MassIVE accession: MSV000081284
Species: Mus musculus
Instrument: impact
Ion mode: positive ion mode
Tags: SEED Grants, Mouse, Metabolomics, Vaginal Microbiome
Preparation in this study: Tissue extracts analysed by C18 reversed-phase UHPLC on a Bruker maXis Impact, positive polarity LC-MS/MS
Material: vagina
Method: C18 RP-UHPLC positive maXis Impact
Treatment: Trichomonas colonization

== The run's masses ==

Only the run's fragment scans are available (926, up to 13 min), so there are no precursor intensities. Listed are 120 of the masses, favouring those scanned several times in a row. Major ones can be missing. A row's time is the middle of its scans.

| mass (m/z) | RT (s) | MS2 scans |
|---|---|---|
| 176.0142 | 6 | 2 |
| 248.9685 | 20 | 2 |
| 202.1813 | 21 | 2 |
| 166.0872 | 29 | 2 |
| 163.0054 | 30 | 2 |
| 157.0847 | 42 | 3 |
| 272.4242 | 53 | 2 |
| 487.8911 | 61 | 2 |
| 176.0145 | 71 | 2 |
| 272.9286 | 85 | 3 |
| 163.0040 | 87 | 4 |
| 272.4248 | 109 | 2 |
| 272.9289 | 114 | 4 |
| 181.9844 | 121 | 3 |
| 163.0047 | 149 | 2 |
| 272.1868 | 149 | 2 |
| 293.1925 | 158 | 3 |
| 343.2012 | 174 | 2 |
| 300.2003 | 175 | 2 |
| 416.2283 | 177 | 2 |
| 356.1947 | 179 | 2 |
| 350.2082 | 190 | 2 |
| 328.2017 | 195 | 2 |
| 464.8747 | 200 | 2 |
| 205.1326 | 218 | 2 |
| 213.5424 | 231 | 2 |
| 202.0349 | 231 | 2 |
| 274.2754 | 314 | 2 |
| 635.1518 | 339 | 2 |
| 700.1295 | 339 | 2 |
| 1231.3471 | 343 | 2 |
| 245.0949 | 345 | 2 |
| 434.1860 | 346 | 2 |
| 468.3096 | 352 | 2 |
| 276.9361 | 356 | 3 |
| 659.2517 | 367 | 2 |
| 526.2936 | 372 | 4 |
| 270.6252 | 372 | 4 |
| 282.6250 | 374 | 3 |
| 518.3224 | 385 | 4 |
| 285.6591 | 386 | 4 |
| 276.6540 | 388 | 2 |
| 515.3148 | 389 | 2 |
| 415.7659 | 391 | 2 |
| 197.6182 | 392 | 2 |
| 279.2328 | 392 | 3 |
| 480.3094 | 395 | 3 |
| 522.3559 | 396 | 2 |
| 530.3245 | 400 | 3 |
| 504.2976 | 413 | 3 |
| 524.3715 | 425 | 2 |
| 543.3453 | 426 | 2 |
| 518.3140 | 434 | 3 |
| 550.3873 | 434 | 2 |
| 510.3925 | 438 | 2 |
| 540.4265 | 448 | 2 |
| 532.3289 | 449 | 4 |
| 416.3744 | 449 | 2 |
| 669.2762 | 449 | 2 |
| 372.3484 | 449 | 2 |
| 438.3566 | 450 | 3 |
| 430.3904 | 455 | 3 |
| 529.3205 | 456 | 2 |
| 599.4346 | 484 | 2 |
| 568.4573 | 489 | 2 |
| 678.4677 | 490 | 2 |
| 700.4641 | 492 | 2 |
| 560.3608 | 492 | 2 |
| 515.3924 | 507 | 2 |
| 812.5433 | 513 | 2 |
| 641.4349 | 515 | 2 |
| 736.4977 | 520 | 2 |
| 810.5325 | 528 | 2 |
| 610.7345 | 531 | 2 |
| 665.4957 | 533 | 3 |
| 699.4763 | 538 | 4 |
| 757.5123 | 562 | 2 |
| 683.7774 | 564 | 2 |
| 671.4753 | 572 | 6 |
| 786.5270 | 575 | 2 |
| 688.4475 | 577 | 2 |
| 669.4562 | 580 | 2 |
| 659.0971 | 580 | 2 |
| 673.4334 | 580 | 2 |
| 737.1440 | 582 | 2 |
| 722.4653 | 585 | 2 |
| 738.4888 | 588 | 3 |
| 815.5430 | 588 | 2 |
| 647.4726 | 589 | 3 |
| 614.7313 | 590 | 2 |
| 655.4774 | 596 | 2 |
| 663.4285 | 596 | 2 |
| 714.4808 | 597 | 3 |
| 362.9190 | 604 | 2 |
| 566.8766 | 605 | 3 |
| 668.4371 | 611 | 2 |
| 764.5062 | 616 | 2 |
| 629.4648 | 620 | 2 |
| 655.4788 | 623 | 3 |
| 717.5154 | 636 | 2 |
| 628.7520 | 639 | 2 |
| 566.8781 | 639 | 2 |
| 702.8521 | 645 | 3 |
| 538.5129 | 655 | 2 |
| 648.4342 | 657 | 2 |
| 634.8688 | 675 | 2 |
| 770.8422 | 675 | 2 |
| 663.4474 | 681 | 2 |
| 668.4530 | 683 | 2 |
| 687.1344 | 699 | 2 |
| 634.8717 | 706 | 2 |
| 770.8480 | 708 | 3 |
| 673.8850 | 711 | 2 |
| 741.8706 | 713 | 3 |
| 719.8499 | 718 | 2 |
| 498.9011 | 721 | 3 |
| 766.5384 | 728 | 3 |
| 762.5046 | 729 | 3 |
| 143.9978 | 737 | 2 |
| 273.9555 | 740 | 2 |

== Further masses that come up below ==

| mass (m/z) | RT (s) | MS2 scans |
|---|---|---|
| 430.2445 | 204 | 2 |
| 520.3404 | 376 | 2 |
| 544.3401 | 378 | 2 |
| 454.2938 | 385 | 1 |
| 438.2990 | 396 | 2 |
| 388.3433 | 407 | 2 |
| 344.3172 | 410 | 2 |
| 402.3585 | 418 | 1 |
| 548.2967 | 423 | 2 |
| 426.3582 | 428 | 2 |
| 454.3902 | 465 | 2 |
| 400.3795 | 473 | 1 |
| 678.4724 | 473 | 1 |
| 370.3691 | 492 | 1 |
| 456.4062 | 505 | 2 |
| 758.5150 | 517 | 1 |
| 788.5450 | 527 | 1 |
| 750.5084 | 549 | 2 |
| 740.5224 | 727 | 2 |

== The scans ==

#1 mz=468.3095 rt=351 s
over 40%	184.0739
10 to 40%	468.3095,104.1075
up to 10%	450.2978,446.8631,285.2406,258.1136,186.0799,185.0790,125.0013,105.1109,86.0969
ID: Level 3: LPC 14:0 | C22H46NO7P | [M+H]+. Branching and the place of the chain on the backbone are not determined.
Fragment ions:
468.3095 = C22H47NO7P+ (precursor)
184.0739 = C5H15NO4P+
125.0013 = C2H6O4P+
104.1075 = C5H14NO+
86.0969 = C5H12N+

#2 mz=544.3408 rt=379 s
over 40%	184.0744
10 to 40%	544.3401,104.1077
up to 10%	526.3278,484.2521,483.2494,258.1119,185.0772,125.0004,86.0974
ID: Lipid: LPC 20:4 (C28H50NO7P, [M+H]+). The chain is known only by its carbons and double bonds.
Fragment ions:
544.3401 = C28H51NO7P+ (precursor)
184.0744 = C5H15NO4P+
125.0004 = C2H6O4P+
104.1077 = C5H14NO+
86.0974 = C5H12N+

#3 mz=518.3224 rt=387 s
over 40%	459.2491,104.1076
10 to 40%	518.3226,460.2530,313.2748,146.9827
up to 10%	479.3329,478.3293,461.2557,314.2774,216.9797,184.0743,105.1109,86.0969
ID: C24H50NO7P, [M+Na]+: LPC 16:0 or an isomer (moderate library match). Branching and the place of the chain on the backbone are not determined.
Fragment ions:
459.2491 = C21H41NaO7P+ (loss of C3H9N)
313.2748 = C19H37O3+
146.9827 = C2H5NaO4P+
104.1076 = C5H14NO+
86.0969 = C5H12N+

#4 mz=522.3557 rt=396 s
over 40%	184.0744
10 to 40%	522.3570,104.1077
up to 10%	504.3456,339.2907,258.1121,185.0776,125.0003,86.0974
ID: Lipid: LPC 18:1 (C26H52NO7P, [M+H]+).
Fragment ions:
522.3570 = C26H53NO7P+ (precursor)
504.3456 = C26H51NO6P+ (loss of H2O)
339.2907 = C21H39O3+ (loss of C5H14NO4P)
184.0744 = C5H15NO4P+
125.0003 = C2H6O4P+
104.1077 = C5H14NO+

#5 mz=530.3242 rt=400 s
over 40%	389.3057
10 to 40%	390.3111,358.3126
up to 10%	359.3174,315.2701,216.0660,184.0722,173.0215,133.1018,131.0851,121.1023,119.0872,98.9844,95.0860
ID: Fragments are those of a lysophosphatidylethanolamine. Mass fits LPE 22:4, C27H48NO7P, as [M+H]+.
Fragment ions:
389.3057 = C25H41O3+ (loss of C2H8NO4P)
358.3126 = C24H40NO+ (loss of C3H9O6P)
315.2701 = C22H35O+
216.0660 = C12H10NO3+
173.0215 = C3H10O6P+
133.1018 = C10H13+
121.1023 = C9H13+
119.0872 = C9H11+
98.9844 = H4O4P+
95.0860 = C7H11+

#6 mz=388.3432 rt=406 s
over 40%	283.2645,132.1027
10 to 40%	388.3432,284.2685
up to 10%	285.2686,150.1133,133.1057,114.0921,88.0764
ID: Likely 2-[bis(2-hydroxyethyl)amino]ethyl hexadecanoate, CCCCCCCCCCCCCCCC(=O)OCCN(CCO)CCO or a close isomer (C22H45NO4, [M+H]+).
Fragment ions:
388.3432 = C22H46NO4+ (precursor)
283.2645 = C18H35O2+ (loss of C4H11NO2)
150.1133 = C6H16NO3+
132.1027 = C6H14NO2+
114.0921 = C6H12NO+
88.0764 = C4H10NO+

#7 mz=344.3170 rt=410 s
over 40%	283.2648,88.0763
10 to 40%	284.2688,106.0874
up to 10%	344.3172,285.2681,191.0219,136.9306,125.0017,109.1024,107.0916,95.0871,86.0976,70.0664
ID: [M+H]+ of C20H41NO3; a weak lead is N,N-bis(2-hydroxyethyl)hexadecanamide, CCCCCCCCCCCCCCCC(=O)N(CCO)CCO or something close to it.
Ranked candidates for C20H41NO3 [M+H]+:
N,N-bis(2-hydroxyethyl)hexadecanamide, CCCCCCCCCCCCCCCC(=O)N(CCO)CCO (23%)
2-(2-hydroxyethylamino)ethyl hexadecanoate, CCCCCCCCCCCCCCCC(=O)OCCNCCO (in silico) (5%)
other (72%)
Fragment ions:
344.3172 = C20H42NO3+ (precursor)
283.2648 = C18H35O2+ (loss of C2H7NO)
106.0874 = C4H12NO2+
88.0763 = C4H10NO+
70.0664 = C4H8N+

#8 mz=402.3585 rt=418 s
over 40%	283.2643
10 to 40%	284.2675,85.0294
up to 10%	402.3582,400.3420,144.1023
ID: [M]+ of C23H48NO4; a weak lead is 2-hexadecanoyloxyethyl-bis(2-hydroxyethyl)-methylazanium, CCCCCCCCCCCCCCCC(=O)OCC[N+](C)(CCO)CCO or something close to it.
Fragment ions:
402.3582 = C23H48NO4+ (precursor)
283.2643 = C18H35O2+ (loss of C5H13NO2)
85.0294 = C4H5O2+

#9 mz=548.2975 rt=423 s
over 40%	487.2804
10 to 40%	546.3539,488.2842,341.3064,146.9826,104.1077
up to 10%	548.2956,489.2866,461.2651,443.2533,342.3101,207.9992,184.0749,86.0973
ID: A weak lead: LPS 18:0, C24H48NO9P, [M+Na]+.
Fragment ions:
548.2956 = C24H48NNaO9P+ (precursor)
487.2804 = C23H45NaO7P+ (loss of CH3NO2)
341.3064 = C21H41O3+
146.9826 = C2H5NaO4P+
104.1077 = C5H14NO+
86.0973 = C5H12N+

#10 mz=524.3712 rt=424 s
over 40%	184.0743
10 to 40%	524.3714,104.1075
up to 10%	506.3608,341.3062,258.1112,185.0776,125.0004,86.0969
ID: Level 3: LPC 18:0 | C26H54NO7P | [M+H]+.
Fragment ions:
524.3714 = C26H55NO7P+ (precursor)
506.3608 = C26H53NO6P+ (loss of H2O)
341.3062 = C21H41O3+ (loss of C5H14NO4P)
184.0743 = C5H15NO4P+
125.0004 = C2H6O4P+
104.1075 = C5H14NO+
86.0969 = C5H12N+

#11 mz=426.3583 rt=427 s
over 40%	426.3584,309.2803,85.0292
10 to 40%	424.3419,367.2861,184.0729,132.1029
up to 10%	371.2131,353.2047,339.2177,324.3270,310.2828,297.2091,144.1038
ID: Fragments are those of a acylcarnitine. Mass fits CAR 18:1, C25H47NO4, as [M+H]+.
Fragment ions:
426.3584 = C25H48NO4+ (precursor)
367.2861 = C22H39O4+ (loss of C3H9N)
324.3270 = C21H42NO+ (loss of C4H6O3)
309.2803 = C20H37O2+ (loss of C5H11NO2)
297.2091 = C17H29O4+ (loss of C8H19N)
144.1038 = C7H14NO2+
132.1029 = C6H14NO2+
85.0292 = C4H5O2+

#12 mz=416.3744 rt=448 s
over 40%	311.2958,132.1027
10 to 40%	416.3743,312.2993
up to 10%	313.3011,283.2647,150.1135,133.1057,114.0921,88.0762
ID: [M+H]+ of C24H49NO4; a weak lead is CCCCCCCCCCCCCCCCCC(=O)OCCN(CCO)CCO or something close to it.
Fragment ions:
416.3743 = C24H50NO4+ (precursor)
311.2958 = C20H39O2+ (loss of C4H11NO2)
283.2647 = C18H35O2+ (loss of C6H15NO2)
150.1135 = C6H16NO3+
132.1027 = C6H14NO2+
114.0921 = C6H12NO+
88.0762 = C4H10NO+

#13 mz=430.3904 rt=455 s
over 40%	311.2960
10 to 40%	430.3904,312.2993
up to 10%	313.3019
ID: [M]+ of C25H52NO4; a weak lead is bis(2-hydroxyethyl)-methyl-(2-octadecanoyloxyethyl)azanium, CCCCCCCCCCCCCCCCCC(=O)OCC[N+](C)(CCO)CCO or something close to it.
Fragment ions:
430.3904 = C25H52NO4+ (precursor)
311.2960 = C20H39O2+ (loss of C5H13NO2)

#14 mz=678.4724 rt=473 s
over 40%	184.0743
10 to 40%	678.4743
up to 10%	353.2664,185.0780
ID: Likely the lipid PC 27:1;O (C35H68NO9P, [M+H]+).
Fragment ions:
678.4743 = C35H69NO9P+ (precursor)
184.0743 = C5H15NO4P+

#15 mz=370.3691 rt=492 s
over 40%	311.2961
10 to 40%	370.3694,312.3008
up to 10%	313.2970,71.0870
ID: Likely Choline stearate, CCCCCCCCCCCCCCCCCC(=O)OCC[N+](C)(C)C or a close isomer (C23H48NO2, [M]+).
Fragment ions:
370.3694 = C23H48NO2+ (precursor)
311.2961 = C20H39O2+ (loss of C3H9N)

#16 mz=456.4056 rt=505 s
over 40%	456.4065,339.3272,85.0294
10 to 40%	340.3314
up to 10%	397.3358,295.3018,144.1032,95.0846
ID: Lipid: CAR 20:0 (C27H53NO4, [M+H]+). Branching and the place of the chain on the backbone are not determined.
Fragment ions:
456.4065 = C27H54NO4+ (precursor)
397.3358 = C24H45O4+ (loss of C3H9N)
339.3272 = C22H43O2+ (loss of C5H11NO2)
144.1032 = C7H14NO2+
85.0294 = C4H5O2+

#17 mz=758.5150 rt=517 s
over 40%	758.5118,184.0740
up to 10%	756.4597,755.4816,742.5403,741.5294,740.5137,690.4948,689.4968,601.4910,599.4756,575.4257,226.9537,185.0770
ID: A weak lead: PC 36:7, C44H74NO8P, [M+H-H2O]+. This scan alone may not settle the call.
Fragment ions:
758.5118 = C44H73NO7P+ (precursor)
689.4968 = C41H70O6P+ (loss of C3H3NO)
184.0740 = C5H15NO4P+

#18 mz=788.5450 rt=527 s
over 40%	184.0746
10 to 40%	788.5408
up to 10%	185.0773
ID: Likely the lipid PS 36:2 (C42H78NO10P, [M+H]+).
Fragment ions:
788.5408 = C42H79NO10P+ (precursor)
184.0746 = C5H15NO4P+

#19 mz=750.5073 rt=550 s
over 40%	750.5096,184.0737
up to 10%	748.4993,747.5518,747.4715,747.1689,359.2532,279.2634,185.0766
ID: Lipid: PC 34:6 (C42H72NO8P, [M+H]+). Sum composition; the individual chains are not resolved.
Fragment ions:
750.5096 = C42H73NO8P+ (precursor)
184.0737 = C5H15NO4P+

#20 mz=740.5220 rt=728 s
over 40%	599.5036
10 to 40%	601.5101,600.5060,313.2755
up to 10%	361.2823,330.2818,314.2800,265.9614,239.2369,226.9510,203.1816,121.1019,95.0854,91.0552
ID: Level 3: PE 36:4 | C41H74NO8P | [M+H]+. Sum composition; the individual chains are not resolved.
Fragment ions:
330.2818 = C22H36NO+
313.2755 = C19H37O3+
203.1816 = C15H23+

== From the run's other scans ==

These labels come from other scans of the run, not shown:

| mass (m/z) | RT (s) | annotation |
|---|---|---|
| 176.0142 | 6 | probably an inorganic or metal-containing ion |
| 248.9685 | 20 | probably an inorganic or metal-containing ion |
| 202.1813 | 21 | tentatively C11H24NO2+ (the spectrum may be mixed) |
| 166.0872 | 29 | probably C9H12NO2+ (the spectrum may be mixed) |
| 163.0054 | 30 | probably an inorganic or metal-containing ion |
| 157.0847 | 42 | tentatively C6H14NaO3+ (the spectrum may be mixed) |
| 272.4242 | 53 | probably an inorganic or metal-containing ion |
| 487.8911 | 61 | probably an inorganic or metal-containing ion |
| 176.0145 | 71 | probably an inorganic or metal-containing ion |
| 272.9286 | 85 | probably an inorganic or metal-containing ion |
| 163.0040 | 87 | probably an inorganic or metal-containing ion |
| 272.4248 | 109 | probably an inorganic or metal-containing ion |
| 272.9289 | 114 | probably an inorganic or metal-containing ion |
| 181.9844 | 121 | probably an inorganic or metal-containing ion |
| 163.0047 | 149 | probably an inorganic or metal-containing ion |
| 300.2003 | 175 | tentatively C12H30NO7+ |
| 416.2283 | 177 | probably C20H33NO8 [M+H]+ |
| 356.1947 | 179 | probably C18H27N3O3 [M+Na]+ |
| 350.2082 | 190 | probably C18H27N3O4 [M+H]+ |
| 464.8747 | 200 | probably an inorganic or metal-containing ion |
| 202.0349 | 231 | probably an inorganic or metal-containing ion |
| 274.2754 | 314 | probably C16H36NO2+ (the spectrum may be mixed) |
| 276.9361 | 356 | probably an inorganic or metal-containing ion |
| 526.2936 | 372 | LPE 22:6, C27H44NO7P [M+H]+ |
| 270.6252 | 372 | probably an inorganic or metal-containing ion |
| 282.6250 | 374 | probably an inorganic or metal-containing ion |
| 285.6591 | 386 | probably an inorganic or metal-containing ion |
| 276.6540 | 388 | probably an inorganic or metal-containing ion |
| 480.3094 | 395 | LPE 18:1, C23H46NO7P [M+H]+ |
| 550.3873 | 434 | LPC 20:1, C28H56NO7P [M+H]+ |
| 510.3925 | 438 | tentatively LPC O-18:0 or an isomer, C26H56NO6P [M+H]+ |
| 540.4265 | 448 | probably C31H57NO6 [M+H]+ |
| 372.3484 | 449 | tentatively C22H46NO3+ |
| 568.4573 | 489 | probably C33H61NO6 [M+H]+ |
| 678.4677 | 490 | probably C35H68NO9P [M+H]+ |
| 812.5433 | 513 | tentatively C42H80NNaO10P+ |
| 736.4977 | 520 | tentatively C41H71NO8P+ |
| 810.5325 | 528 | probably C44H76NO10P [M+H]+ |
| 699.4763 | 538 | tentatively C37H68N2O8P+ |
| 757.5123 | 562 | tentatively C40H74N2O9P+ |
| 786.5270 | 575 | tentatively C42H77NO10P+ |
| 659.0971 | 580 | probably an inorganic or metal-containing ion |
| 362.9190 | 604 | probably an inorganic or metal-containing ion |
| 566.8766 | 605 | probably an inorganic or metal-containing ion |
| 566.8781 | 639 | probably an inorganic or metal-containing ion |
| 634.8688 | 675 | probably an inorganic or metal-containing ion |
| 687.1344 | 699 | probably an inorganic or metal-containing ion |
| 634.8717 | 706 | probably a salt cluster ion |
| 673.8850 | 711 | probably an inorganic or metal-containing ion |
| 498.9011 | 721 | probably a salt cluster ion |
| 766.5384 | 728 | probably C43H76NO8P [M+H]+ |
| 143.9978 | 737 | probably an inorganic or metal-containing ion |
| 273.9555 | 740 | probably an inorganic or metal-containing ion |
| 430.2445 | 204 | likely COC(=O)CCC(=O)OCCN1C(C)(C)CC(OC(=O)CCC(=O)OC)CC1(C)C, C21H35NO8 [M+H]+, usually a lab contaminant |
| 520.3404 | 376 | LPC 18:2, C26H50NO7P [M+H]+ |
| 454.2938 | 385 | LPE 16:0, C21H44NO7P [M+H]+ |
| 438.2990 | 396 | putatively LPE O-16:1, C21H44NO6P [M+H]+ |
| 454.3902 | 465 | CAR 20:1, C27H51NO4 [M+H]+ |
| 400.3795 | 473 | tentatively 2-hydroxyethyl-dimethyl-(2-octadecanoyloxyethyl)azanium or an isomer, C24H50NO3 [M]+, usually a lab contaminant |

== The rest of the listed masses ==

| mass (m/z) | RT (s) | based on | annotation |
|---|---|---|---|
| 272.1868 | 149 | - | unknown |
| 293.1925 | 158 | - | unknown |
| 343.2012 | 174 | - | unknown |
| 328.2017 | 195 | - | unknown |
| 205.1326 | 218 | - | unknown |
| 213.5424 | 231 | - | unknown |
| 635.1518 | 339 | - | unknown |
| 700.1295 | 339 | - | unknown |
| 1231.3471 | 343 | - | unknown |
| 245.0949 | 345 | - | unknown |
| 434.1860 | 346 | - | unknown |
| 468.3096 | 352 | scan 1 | LPC 14:0, C22H46NO7P [M+H]+ |
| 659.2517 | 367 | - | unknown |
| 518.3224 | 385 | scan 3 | tentatively LPC 16:0 or an isomer, C24H50NO7P [M+Na]+ |
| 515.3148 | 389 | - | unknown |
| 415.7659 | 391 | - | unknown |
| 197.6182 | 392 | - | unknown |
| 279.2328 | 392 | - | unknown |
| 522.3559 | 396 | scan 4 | LPC 18:1, C26H52NO7P [M+H]+ |
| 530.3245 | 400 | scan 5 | LPE 22:4, C27H48NO7P [M+H]+ |
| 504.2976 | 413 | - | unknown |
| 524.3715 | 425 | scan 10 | LPC 18:0, C26H54NO7P [M+H]+ |
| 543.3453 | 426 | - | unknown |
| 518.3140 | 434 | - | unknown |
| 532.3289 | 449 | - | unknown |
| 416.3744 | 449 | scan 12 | tentatively CCCCCCCCCCCCCCCCCC(=O)OCCN(CCO)CCO or an isomer, C24H49NO4 [M+H]+, usually a lab contaminant |
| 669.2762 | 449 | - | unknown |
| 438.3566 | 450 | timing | probably [M+Na]+ of the molecule that gives 416.3744 (tentatively CCCCCCCCCCCCCCCCCC(=O)OCCN(CCO)CCO or an isomer), usually a lab contaminant |
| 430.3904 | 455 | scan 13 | tentatively bis(2-hydroxyethyl)-methyl-(2-octadecanoyloxyethyl)azanium or an isomer, C25H52NO4 [M]+, usually a lab contaminant |
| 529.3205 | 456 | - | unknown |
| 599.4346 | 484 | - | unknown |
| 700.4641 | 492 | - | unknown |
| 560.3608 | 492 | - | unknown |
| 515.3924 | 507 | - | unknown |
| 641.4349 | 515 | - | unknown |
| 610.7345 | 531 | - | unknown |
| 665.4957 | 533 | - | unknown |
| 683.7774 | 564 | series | probably a PEG-type polymer or detergent, in a series with steps of C2H4O |
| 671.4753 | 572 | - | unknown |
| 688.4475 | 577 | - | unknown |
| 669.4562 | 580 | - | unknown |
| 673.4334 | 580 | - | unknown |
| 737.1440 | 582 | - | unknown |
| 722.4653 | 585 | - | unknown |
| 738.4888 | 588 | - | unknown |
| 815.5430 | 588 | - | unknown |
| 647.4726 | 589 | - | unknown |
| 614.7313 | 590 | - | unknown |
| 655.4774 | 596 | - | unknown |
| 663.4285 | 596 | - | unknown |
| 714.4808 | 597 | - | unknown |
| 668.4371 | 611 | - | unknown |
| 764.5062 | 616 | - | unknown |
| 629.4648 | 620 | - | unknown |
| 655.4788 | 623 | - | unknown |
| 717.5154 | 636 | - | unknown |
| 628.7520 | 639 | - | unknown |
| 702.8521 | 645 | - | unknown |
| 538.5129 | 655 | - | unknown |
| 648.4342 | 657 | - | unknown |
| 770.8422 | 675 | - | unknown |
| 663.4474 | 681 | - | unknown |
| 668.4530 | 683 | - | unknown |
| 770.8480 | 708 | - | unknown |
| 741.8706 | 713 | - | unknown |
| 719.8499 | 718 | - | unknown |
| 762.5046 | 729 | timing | probably [M+Na]+ of the molecule that gives 740.5224 (PE 36:4) |
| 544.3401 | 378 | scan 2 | LPC 20:4, C28H50NO7P [M+H]+ |
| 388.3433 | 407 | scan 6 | likely 2-[bis(2-hydroxyethyl)amino]ethyl hexadecanoate or an isomer, C22H45NO4 [M+H]+, usually a lab contaminant |
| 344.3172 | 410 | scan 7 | tentatively N,N-bis(2-hydroxyethyl)hexadecanamide or an isomer, C20H41NO3 [M+H]+, usually a lab contaminant |
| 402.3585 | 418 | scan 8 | tentatively 2-hexadecanoyloxyethyl-bis(2-hydroxyethyl)-methylazanium or an isomer, C23H48NO4 [M]+, usually a lab contaminant |
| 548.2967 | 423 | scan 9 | tentatively LPS 18:0, C24H48NO9P [M+Na]+ |
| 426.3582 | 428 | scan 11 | CAR 18:1, C25H47NO4 [M+H]+ |
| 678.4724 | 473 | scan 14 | likely PC 27:1;O, C35H68NO9P [M+H]+ |
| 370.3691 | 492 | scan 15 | likely Choline stearate or an isomer, C23H48NO2 [M]+ |
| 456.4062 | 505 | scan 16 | CAR 20:0, C27H53NO4 [M+H]+ |
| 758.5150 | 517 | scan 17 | tentatively PC 36:7, C44H74NO8P [M+H-H2O]+ |
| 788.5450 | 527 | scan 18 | likely PS 36:2, C42H78NO10P [M+H]+ |
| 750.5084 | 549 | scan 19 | PC 34:6, C42H72NO8P [M+H]+ |
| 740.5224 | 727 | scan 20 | PE 36:4, C41H74NO8P [M+H]+ |

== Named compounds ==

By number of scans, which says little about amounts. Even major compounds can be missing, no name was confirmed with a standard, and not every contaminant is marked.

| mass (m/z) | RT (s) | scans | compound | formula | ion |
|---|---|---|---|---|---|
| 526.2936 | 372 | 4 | LPE 22:6 | C27H44NO7P | [M+H]+ |
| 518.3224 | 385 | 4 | tentatively LPC 16:0 or an isomer | C24H50NO7P | [M+Na]+ |
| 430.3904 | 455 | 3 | tentatively bis(2-hydroxyethyl)-methyl-(2-octadecanoyloxyethyl)azanium or an isomer, usually a lab contaminant | C25H52NO4 | [M]+ |
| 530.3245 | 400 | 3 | LPE 22:4 | C27H48NO7P | [M+H]+ |
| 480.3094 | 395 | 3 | LPE 18:1 | C23H46NO7P | [M+H]+ |
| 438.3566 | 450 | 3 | tentatively CCCCCCCCCCCCCCCCCC(=O)OCCN(CCO)CCO or an isomer, usually a lab contaminant | C24H49NO4 | probably [M+Na]+ |
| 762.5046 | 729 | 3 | PE 36:4 | C41H74NO8P | probably [M+Na]+ |
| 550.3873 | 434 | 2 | LPC 20:1 | C28H56NO7P | [M+H]+ |
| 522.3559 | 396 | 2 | LPC 18:1 | C26H52NO7P | [M+H]+ |
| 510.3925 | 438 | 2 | tentatively LPC O-18:0 or an isomer | C26H56NO6P | [M+H]+ |
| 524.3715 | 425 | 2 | LPC 18:0 | C26H54NO7P | [M+H]+ |
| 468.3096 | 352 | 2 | LPC 14:0 | C22H46NO7P | [M+H]+ |
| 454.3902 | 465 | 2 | CAR 20:1 | C27H51NO4 | [M+H]+ |
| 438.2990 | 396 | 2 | putatively LPE O-16:1 | C21H44NO6P | [M+H]+ |
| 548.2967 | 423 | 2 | tentatively LPS 18:0 | C24H48NO9P | [M+Na]+ |
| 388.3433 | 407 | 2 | likely 2-[bis(2-hydroxyethyl)amino]ethyl hexadecanoate or an isomer, usually a lab contaminant | C22H45NO4 | [M+H]+ |
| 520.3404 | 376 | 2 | LPC 18:2 | C26H50NO7P | [M+H]+ |
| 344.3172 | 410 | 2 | tentatively N,N-bis(2-hydroxyethyl)hexadecanamide or an isomer, usually a lab contaminant | C20H41NO3 | [M+H]+ |
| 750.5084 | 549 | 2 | PC 34:6 | C42H72NO8P | [M+H]+ |
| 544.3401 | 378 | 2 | LPC 20:4 | C28H50NO7P | [M+H]+ |
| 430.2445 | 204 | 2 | likely COC(=O)CCC(=O)OCCN1C(C)(C)CC(OC(=O)CCC(=O)OC)CC1(C)C, usually a lab contaminant | C21H35NO8 | [M+H]+ |
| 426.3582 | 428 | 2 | CAR 18:1 | C25H47NO4 | [M+H]+ |
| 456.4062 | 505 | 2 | CAR 20:0 | C27H53NO4 | [M+H]+ |
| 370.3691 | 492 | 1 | likely Choline stearate or an isomer | C23H48NO2 | [M]+ |
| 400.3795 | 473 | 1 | tentatively 2-hydroxyethyl-dimethyl-(2-octadecanoyloxyethyl)azanium or an isomer, usually a lab contaminant | C24H50NO3 | [M]+ |
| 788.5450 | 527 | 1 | likely PS 36:2 | C42H78NO10P | [M+H]+ |
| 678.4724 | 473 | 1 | likely PC 27:1;O | C35H68NO9P | [M+H]+ |
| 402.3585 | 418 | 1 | tentatively 2-hexadecanoyloxyethyl-bis(2-hydroxyethyl)-methylazanium or an isomer, usually a lab contaminant | C23H48NO4 | [M]+ |
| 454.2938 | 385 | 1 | LPE 16:0 | C21H44NO7P | [M+H]+ |
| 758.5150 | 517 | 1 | tentatively PC 36:7 | C44H74NO8P | [M+H-H2O]+ |